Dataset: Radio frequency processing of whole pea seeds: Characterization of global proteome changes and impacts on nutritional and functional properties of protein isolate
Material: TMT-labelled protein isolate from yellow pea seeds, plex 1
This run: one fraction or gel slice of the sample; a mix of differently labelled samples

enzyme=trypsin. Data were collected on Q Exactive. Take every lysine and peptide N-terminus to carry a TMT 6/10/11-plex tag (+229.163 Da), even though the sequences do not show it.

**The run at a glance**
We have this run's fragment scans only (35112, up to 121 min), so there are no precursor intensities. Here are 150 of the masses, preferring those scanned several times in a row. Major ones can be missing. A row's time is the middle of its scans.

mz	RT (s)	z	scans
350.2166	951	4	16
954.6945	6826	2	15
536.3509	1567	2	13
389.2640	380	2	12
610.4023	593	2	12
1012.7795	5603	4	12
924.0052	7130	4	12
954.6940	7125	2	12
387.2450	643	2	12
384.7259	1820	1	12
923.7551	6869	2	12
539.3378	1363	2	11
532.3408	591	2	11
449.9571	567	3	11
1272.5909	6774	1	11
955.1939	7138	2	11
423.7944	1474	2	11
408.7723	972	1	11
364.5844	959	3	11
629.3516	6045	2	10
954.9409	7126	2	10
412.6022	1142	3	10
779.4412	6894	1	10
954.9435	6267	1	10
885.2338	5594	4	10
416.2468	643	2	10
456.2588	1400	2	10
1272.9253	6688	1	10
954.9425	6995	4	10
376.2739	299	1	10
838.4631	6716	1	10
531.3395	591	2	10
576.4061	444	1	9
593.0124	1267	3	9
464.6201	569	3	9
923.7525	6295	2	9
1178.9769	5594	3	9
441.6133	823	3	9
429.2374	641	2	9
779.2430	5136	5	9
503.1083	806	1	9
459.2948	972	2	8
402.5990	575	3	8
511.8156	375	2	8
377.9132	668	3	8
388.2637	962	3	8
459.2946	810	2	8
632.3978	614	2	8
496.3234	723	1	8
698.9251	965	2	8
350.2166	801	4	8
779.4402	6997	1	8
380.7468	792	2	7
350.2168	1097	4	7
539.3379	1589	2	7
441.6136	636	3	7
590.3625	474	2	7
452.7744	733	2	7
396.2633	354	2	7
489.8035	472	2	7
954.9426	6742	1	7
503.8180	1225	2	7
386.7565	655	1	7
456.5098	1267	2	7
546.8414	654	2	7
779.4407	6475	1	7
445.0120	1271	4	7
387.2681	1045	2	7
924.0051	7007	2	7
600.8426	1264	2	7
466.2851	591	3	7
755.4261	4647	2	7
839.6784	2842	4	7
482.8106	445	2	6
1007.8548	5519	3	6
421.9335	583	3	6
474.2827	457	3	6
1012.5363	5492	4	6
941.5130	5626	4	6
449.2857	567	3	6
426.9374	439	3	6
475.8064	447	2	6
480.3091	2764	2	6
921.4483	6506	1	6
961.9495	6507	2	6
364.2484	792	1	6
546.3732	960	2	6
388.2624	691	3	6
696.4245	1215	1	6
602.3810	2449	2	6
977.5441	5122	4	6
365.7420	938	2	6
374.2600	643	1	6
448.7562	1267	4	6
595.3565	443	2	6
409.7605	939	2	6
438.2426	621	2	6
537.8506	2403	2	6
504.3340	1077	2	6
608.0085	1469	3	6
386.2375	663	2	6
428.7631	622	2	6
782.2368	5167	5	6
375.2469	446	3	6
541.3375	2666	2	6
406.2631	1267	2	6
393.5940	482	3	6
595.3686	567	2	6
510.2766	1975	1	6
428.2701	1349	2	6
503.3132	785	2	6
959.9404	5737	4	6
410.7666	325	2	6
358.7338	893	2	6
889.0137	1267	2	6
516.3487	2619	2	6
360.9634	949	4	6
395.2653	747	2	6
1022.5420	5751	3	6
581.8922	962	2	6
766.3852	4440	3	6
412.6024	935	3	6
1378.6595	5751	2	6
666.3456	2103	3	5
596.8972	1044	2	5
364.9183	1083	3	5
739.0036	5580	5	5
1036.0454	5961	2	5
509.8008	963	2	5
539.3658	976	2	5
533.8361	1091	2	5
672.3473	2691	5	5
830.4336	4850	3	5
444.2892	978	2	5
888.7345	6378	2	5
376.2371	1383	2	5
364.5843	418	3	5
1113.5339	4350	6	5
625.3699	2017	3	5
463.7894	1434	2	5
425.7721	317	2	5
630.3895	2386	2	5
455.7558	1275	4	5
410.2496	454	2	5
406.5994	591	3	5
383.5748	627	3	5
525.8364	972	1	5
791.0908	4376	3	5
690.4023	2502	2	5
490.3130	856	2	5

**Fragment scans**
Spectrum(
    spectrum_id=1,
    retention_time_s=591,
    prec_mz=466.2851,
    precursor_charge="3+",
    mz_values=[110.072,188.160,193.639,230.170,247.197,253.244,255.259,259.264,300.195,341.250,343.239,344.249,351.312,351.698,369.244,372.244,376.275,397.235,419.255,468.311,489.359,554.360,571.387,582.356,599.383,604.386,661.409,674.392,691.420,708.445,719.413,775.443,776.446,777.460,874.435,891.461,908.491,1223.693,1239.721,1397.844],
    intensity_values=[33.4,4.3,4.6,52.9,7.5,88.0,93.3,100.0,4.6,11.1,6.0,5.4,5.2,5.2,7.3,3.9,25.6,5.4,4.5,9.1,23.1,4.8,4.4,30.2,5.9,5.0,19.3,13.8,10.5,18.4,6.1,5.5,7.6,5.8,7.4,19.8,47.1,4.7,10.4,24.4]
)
Assignment: RVNHGDLK (confidence 99%)
Interpreted peaks: 230.170 is tag ion, 908.491 is b6, 110.072 is immonium H, 582.356 is b3-NH3, 376.275 is y1, 489.359 is y2, 891.461 is b6-NH3, 661.409 is y4, 468.311 is b2-NH3, 719.413 is b4-NH3, 599.383 is b3, 397.235 is b5++, 604.386 is y3, 300.195 is b3++, 193.639 is b1++, 571.387 is a3

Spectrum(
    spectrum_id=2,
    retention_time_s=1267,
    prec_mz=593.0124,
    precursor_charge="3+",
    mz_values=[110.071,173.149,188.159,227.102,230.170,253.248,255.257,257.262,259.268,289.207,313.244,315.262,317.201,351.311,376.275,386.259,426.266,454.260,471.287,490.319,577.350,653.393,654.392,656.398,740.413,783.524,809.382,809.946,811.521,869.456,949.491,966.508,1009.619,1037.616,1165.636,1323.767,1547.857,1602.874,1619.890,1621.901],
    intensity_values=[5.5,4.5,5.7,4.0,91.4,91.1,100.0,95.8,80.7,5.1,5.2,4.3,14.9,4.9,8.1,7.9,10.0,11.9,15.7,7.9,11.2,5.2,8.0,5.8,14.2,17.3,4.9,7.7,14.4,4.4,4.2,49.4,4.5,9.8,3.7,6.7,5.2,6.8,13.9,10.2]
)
Assignment: SHKPEYSNK (confidence 99%)
Interpreted peaks: 230.170 is tag ion, 966.508 is y6, 783.524 is a3, 317.201 is b1, 811.521 is b3, 740.413 is y4, 454.260 is b2, 577.350 is y3, 426.266 is a2, 1037.616 is b5, 376.275 is y1, 490.319 is y2, 1323.767 is y7, 110.071 is immonium H, 289.207 is a1, 1009.619 is a5, 869.456 is y5, 949.491 is y6-NH3

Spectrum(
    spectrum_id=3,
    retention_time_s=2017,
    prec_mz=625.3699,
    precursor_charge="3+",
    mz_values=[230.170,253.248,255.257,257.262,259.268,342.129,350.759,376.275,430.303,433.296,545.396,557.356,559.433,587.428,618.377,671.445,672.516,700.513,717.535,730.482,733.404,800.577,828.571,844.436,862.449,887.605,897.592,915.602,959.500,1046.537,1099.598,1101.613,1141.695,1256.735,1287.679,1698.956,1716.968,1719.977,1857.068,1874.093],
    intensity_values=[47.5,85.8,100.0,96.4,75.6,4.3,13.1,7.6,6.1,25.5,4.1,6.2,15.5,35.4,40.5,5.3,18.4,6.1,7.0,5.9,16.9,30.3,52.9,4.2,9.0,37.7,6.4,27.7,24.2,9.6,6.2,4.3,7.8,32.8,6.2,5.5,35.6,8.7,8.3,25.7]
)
Assignment: KLQSPEDGQGK (confidence 99%)
Interpreted peaks: 828.571 is b3, 230.170 is tag ion, 618.377 is y4, 887.605 is a4, 587.428 is b1, 1256.735 is b7, 800.577 is a3, 915.602 is b4, 1874.093 is p, 433.296 is y2, 959.500 is y7, 672.516 is a2, 733.404 is y5, 559.433 is a1, 350.759 is b2++, 1046.537 is y8, 862.449 is y6, 1141.695 is b6, 376.275 is y1, 897.592 is b4-H2O, 1287.679 is y10, 700.513 is b2, 342.129 is int. PED, 844.436 is y6-H2O

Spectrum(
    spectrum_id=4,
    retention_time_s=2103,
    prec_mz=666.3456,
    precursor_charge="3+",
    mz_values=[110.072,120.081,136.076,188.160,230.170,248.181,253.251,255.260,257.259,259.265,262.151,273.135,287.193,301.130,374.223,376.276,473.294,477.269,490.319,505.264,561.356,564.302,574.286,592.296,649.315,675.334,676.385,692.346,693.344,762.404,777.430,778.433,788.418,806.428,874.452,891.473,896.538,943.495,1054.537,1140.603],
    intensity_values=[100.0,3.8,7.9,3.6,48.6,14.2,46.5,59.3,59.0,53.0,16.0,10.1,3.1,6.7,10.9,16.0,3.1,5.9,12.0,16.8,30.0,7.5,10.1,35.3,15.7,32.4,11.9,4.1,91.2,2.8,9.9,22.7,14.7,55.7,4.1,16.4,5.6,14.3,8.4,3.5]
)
Assignment: GSMSTIHYNTN(deam)ANK (confidence 99%)
Interpreted peaks: 110.072 is immonium H, 693.344 is b5, 806.428 is b6, 230.170 is tag ion, 592.296 is b4, 675.334 is b5-H2O, 561.356 is y3, 778.433 is a6, 505.264 is b3, 891.473 is y6, 376.276 is y1, 788.418 is b6-H2O, 943.495 is b7, 490.319 is y2, 676.385 is y4, 374.223 is b2, 273.135 is int. HY-CO, 574.286 is b4-H2O, 777.430 is y5, 1054.537 is y7, 136.076 is immonium Y, 564.302 is a4, 301.130 is int. HY, 477.269 is a3, 874.452 is y6-NH3, 473.294 is y2-NH3, 287.193 is b1

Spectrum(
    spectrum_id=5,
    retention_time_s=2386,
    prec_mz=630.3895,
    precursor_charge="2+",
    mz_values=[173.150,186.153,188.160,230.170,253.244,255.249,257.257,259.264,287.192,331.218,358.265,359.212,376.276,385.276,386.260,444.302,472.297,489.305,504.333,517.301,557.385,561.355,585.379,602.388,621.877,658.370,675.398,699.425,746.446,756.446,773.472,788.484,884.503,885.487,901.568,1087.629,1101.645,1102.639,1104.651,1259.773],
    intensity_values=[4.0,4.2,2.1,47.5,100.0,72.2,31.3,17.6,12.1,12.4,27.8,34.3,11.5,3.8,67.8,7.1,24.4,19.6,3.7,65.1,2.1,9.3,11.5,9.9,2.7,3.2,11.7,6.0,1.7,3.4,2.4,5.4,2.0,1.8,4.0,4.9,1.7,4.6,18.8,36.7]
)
Assignment: ELLNGQK (confidence 99%)
Interpreted peaks: 230.170 is tag ion, 1259.773 is p, 359.212 is b1, 358.265 is y1-H2O, 472.297 is b2, 331.218 is a1, 675.398 is y4, 376.276 is y1, 585.379 is b3, 561.355 is y3, 444.302 is a2, 699.425 is b4, 788.484 is y5, 901.568 is y6, 504.333 is y2, 756.446 is b5, 658.370 is y4-NH3, 621.877 is p-NH3++, 557.385 is a3, 884.503 is b6

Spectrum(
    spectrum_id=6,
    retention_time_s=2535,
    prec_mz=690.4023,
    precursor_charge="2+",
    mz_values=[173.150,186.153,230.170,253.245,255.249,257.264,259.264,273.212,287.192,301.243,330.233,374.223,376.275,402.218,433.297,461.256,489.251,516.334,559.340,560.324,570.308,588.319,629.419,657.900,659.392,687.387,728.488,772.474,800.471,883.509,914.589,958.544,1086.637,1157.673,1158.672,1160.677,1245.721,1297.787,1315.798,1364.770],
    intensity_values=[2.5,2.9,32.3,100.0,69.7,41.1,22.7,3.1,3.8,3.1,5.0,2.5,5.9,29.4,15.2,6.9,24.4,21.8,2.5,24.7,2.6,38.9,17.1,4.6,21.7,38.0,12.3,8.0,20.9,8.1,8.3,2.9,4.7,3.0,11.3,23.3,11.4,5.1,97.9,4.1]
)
Assignment: GDSVVLM(ox)GK (confidence 99%)
Interpreted peaks: 588.319 is b4, 687.387 is b5, 230.170 is tag ion, 402.218 is b2, 560.324 is a4, 489.251 is b3, 516.334 is y3-CH4SO, 659.392 is a5, 800.471 is b6, 629.419 is y4-CH4SO, 433.297 is y2, 728.488 is y5-CH4SO, 914.589 is y7-CH4SO, 883.509 is b7-CH4SO, 772.474 is a6, 461.256 is a3, 376.275 is y1, 287.192 is b1, 570.308 is b4-H2O, 374.223 is a2

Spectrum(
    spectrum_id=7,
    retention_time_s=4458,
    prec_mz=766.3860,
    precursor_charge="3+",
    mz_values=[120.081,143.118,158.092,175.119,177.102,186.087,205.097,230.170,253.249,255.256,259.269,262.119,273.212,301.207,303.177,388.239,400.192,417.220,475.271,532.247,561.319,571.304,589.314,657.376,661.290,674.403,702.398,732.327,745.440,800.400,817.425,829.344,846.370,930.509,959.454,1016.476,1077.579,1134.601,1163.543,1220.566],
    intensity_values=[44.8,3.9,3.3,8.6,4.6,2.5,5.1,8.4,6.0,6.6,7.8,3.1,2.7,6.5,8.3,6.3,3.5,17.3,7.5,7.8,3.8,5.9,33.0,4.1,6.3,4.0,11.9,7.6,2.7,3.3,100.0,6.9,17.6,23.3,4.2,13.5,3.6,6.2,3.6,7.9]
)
Assignment: ASSNLDLFGFGINAEN(deam)NQR (confidence 99%)
Interpreted peaks: 817.425 is b6, 120.081 is immonium F, 589.314 is b4, 930.509 is b7, 846.370 is y7, 417.220 is y3, 1016.476 is y9, 702.398 is b5, 175.119 is y1, 230.170 is tag ion, 303.177 is y2, 1220.566 is y11, 532.247 is y4, 732.327 is y6, 475.271 is b3, 829.344 is y7-NH3, 301.207 is b1, 388.239 is b2, 661.290 is y5, 1134.601 is b9, 571.304 is b4-H2O, 205.097 is int. FG, 177.102 is int. FG-CO, 959.454 is y8, 674.403 is a5, 561.319 is a4, 1077.579 is b8, 1163.543 is y10, 400.192 is y3-NH3, 158.092 is y1-NH3, 800.400 is b6-NH3, 262.119 is int. GFG, 273.212 is a1, 186.087 is int. NA

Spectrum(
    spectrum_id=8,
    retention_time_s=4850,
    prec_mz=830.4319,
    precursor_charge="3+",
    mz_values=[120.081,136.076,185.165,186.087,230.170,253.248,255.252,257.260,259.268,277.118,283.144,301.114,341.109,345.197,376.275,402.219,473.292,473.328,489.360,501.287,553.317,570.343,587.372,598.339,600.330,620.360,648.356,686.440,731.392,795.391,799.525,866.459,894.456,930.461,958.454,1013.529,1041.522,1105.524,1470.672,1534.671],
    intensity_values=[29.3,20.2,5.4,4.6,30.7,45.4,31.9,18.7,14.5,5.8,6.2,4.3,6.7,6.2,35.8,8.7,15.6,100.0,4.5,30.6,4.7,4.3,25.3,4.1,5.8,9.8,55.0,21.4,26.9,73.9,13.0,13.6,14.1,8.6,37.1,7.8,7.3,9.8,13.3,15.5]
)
Assignment: DGVFM(ox)YFEDNAGVIVNPK (confidence 99%)
Interpreted peaks: 473.328 is y2, 795.391 is b5, 648.356 is b4, 958.454 is b6, 376.275 is y1, 230.170 is tag ion, 501.287 is b3, 120.081 is immonium F, 731.392 is b5-CH4SO, 587.372 is y3, 686.440 is y4, 136.076 is immonium Y, 473.292 is a3, 1534.671 is b11, 894.456 is b6-CH4SO, 1470.672 is b11-CH4SO, 799.525 is y5, 1105.524 is b7, 620.360 is a4, 402.219 is b2, 930.461 is a6, 1041.522 is b7-CH4SO, 345.197 is b1, 277.118 is int. FE, 186.087 is int. NA, 570.343 is y3-NH3, 301.114 is int. DNA

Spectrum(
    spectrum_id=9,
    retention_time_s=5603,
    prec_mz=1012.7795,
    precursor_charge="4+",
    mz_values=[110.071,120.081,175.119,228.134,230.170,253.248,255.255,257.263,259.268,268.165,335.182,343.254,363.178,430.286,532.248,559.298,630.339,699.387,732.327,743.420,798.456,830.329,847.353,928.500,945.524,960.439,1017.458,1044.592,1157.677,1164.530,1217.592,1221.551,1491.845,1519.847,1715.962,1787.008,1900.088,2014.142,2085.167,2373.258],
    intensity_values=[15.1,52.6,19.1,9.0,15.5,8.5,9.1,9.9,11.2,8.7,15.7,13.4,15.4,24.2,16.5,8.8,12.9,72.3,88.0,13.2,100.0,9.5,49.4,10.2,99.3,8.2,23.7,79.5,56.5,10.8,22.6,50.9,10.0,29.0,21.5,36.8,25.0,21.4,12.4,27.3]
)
Assignment: LSPGDVFVIPAGHPVAINASSDLNLIGFGIN(deam)AENNER (confidence 98%)
Interpreted peaks: 798.456 is b6, 945.524 is b7, 732.327 is y6, 1044.592 is b8, 699.387 is b5, 1157.677 is b9, 120.081 is immonium F, 1221.551 is y11, 847.353 is y7, 1787.008 is b16, 1519.847 is b13, 1900.088 is b17, 430.286 is b2, 1017.458 is y9, 1715.962 is b15, 2014.142 is b18, 175.119 is y1, 532.248 is y4, 230.170 is tag ion, 363.178 is int. PAGH, 110.071 is immonium H, 343.254 is b1, 2085.167 is b19, 1164.530 is y10, 1491.845 is a13, 830.329 is y7-NH3, 228.134 is int. IN, 559.298 is int. PAGHPV, 268.165 is int. PVA, 960.439 is y8

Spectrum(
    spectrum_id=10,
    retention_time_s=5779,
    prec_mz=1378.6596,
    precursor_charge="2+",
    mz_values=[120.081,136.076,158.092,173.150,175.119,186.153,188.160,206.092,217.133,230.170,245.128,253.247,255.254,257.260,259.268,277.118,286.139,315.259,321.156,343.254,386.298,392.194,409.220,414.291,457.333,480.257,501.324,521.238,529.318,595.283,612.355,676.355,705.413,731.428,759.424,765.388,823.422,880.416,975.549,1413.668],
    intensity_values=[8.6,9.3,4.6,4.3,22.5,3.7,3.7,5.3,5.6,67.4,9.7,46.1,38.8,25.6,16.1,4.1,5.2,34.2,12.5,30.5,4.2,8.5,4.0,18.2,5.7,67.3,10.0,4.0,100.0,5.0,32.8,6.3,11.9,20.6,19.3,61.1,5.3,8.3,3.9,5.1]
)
Assignment: IADM(ox)FPFFEGTVFEN(deam)GIDAAYR (confidence 99%)
Interpreted peaks: 529.318 is b3, 230.170 is tag ion, 480.257 is y4, 765.388 is y7, 315.259 is a1, 612.355 is b4-CH4SO, 343.254 is b1, 175.119 is y1, 759.424 is b5-CH4SO, 414.291 is b2, 321.156 is y2-NH3, 501.324 is a3, 245.128 is int. FP, 136.076 is immonium Y, 120.081 is immonium F, 392.194 is y3-NH3, 880.416 is y8, 676.355 is b4, 217.133 is int. FP-CO, 823.422 is b5, 286.139 is int. N(deam)GI, 1413.668 is y13, 595.283 is y5, 158.092 is y1-NH3, 386.298 is a2, 277.118 is int. FE, 409.220 is y3, 521.238 is int. PFFE

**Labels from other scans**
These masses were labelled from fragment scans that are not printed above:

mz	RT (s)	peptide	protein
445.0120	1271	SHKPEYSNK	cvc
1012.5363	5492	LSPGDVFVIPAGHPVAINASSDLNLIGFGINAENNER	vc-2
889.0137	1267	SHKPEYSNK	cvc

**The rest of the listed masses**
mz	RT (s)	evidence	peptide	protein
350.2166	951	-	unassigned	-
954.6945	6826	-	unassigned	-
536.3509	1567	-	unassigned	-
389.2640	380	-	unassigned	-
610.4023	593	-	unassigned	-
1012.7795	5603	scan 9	LSPGDVFVIPAGHPVAINASSDLNLIGFGIN(deam)AENNER	vc-2
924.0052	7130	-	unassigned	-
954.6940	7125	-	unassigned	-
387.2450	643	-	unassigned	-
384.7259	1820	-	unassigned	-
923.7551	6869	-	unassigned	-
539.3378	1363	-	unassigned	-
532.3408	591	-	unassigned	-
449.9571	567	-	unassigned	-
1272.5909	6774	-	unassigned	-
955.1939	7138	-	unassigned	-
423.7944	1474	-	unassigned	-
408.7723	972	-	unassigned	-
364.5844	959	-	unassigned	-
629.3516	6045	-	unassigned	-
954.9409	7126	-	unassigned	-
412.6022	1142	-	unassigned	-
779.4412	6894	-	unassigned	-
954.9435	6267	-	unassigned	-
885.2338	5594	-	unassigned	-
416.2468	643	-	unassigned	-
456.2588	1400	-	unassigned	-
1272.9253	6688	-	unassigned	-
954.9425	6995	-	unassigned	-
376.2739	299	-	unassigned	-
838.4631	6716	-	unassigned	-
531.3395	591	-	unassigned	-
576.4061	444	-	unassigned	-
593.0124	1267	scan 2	SHKPEYSNK	cvc
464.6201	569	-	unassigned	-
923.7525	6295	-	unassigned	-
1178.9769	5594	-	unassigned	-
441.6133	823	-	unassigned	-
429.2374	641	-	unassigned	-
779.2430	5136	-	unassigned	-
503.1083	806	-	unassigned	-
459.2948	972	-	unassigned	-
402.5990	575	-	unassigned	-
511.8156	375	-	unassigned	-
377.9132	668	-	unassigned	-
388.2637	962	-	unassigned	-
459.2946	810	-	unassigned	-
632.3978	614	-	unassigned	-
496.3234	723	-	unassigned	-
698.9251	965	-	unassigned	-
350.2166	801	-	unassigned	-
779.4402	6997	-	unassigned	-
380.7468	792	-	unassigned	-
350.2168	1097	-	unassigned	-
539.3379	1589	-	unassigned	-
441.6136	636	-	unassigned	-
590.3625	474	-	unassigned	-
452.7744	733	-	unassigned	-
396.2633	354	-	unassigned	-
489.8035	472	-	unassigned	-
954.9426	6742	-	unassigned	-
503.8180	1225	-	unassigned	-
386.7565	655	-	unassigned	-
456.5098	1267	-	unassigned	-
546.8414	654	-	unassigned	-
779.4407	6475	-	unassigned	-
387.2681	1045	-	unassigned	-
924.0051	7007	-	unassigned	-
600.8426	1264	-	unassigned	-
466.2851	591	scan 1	RVNHGDLK	Dehydrin (A0A9D4YMF5)
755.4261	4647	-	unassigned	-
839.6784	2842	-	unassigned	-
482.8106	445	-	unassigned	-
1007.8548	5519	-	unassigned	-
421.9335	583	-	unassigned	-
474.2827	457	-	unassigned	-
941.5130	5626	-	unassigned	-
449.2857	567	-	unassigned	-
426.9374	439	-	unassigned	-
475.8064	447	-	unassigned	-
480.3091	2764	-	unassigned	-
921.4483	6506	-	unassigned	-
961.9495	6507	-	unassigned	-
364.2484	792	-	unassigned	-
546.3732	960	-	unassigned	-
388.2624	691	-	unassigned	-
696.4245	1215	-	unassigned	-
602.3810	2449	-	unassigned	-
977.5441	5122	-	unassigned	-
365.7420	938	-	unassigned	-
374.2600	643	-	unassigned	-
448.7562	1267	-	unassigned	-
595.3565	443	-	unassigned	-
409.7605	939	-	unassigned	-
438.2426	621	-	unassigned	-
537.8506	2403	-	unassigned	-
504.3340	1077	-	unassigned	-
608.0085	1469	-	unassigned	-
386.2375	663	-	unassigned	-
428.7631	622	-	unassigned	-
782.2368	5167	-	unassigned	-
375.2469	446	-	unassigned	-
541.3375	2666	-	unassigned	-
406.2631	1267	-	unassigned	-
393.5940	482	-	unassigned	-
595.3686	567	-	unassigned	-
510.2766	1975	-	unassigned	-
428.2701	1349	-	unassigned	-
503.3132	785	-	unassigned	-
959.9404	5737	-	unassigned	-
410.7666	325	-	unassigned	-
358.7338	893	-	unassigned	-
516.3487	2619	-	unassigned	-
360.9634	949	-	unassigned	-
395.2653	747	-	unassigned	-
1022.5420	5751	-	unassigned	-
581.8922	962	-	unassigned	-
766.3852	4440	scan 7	ASSNLDLFGFGINAEN(deam)NQR	a variant or close relative of Vicilin (P13918)
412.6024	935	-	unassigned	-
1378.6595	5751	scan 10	IADM(ox)FPFFEGTVFEN(deam)GIDAAYR	Albumin-2 (P08688)
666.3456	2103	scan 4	GSMSTIHYNTN(deam)ANK	p54
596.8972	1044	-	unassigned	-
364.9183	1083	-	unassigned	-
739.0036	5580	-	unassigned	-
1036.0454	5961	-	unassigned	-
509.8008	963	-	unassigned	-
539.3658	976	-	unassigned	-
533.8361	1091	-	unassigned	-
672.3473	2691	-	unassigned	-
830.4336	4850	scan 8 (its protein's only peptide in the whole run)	DGVFM(ox)YFEDNAGVIVNPK	60S ribosomal protein L23A (A0A9D4W3X7) (rests on one peptide)
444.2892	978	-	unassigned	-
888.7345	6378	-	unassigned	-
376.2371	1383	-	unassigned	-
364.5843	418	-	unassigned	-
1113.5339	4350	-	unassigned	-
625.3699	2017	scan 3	KLQSPEDGQGK	Cupin type-1 domain-containing protein (A0A9D4XTC5)
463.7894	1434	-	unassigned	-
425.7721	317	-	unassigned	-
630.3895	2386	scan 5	ELLNGQK	60S ribosomal protein L13a-4 (A0A9D4Y6M9)
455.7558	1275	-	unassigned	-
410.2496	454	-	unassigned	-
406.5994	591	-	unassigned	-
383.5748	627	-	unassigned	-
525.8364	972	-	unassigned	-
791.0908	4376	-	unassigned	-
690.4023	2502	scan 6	GDSVVLM(ox)GK	60S acidic ribosomal protein P0 (A0A9D4Y705)
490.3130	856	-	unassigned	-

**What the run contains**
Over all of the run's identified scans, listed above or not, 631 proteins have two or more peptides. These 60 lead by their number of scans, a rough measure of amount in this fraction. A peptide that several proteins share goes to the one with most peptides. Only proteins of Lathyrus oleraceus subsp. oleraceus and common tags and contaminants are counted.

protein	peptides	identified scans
Vicilin (P13918)	71	279
Legumin J (LEGJ, P05692)	33	238
Legumin A (LEGA, P02857)	50	233
Convicilin (cvc, Q9M3X6)	63	206
Vicilin 47k (vc-2, D3VNE0)	49	200
Albumin-2 (P08688)	30	184
p54 protein (p54, O49927)	44	131
Cupin type-1 domain-containing protein (KIW84_050650, A0A9D5AEW2)	32	122
Cupin type-1 domain-containing protein (KIW84_063801, A0A9D4W9W0)	29	82
Seed linoleate 9S-lipoxygenase-3 (LOX1.3, P09918)	32	80
Cupin type-1 domain-containing protein (KIW84_024656, A0A9D5BCZ9)	29	80
Cupin type-1 domain-containing protein (KIW84_032049, A0A9D4XTC5)	27	68
Lectin (LECA, P02867)	7	59
Seed linoleate 9S-lipoxygenase-2 (LOX1.2, P14856)	23	55
Heat shock protein hsp70 (hsp70, Q40980)	29	51
ABA-responsive protein ABR18 (Q06930)	11	47
Cupin type-1 domain-containing protein (KIW84_056028, A0A9D4X1R0)	15	45
NADPH-dependent aldehyde reductase 1 (KIW84_030484, A0A9D4XPH4)	18	44
Annexin (KIW84_056064, A0A9D4WX61)	11	44
Seed biotin-containing protein SBP65 (SBP65, Q41060)	15	41
Luminal-binding protein 4 (KIW84_070671, A0A9D4ZUR5)	20	39
Legumin A2 (LEGA2, P15838)	6	38
Glyceraldehyde-3-phosphate dehydrogenase, cytosolic (GAPC1, P34922)	12	37
Cupin type-1 domain-containing protein (KIW84_061704, A0A9D4W4Y0)	12	37
Oil body-associated protein 2A (KIW84_015179, A0A9D5BQ22)	7	37
Protein disulfide-isomerase (KIW84_052612, A0A9D4WP68)	17	35
Uncharacterized protein (KIW84_040763, A0A9D5AKI1)	20	32
Low-temperature-induced 65 kDa protein (KIW84_012911, A0A9D5BIT4)	17	32
phosphopyruvate hydratase (KIW84_031434, A0A9D4XT24)	13	28
Ferritin-1, chloroplastic (P19975)	11	28
Glyceraldehyde-3-phosphate dehydrogenase (KIW84_052836, A0A9D4WR48)	9	28
thioredoxin-dependent peroxiredoxin (KIW84_072235, A0A9D4ZWX1)	11	26
Pre-tRNA nuclear export protein (KIW84_010203, A0A9D5BB72)	13	25
RNA helicase (KIW84_013648, Q8H1A5)	15	24
ATP synthase subunit beta (KIW84_065960, A0A9D4WEE2)	10	24
Convicilin (CVCA, P13915)	11	23
dihydropyrimidinase (KIW84_020585, A0A9D4Y6S0)	13	22
Eukaryotic translation initiation factor 5A (KIW84_055598, A0A9D4WW44)	13	22
RuBisCO large subunit-binding protein subunit beta, chloroplastic (P08927)	12	22
Alcohol dehydrogenase 1 (P12886)	11	22
NADPH-dependent aldehyde reductase 1 (KIW84_040221, A0A9D4X4R2)	8	22
Ribulose bisphosphate carboxylase large chain (rbcL, P04717)	13	21
18.1 kDa class I heat shock protein (HSP18.1, P19243)	8	21
UTP--glucose-1-phosphate uridylyltransferase (KIW84_021447, A0A9D4Y9Y0)	14	20
aminopyrimidine aminohydrolase (KIW84_040874, A0A9D4X6M2)	8	20
Poly [ADP-ribose] polymerase (KIW84_074439, A0A9D4VTX5)	10	19
Legumin K (LEGK, P05693)	9	19
Fructose-bisphosphate aldolase, cytoplasmic isozyme 2 (P46257)	8	19
SMP domain-containing protein (KIW84_061670, A0A9D4W6B4)	8	19
Ferritin (KIW84_076769, A0A9D4W0Q4)	8	19
40S ribosomal protein S12 (KIW84_025165, A0A9D4YIF1)	4	19
Histidine kinase/HSP90-like ATPase domain-containing protein (KIW84_054678, A0A9D5AIS4)	13	18
ATP synthase subunit alpha, mitochondrial (ATPA, P05493)	12	18
Phospholipase D (KIW84_077038, A0A9D5A072)	12	18
Short-chain alcohol dehydrogenase (KIW84_012208, A0A9D5BH61)	9	18
Elongation factor 1-gamma (KIW84_015908, A0A9D5BRZ7)	8	18
Late embryogenesis abundant protein ECP63-like domain-containing protein (KIW84_062107, A0A9D5A5D8)	8	18
Oil body-associated protein 1A (KIW84_052913, A0A9D4WRN6)	8	18
Ribonuclease (KIW84_051821, A0A9D4WM19)	12	17
60S ribosomal protein L4 (KIW84_061902, A0A9D4W4E5)	11	17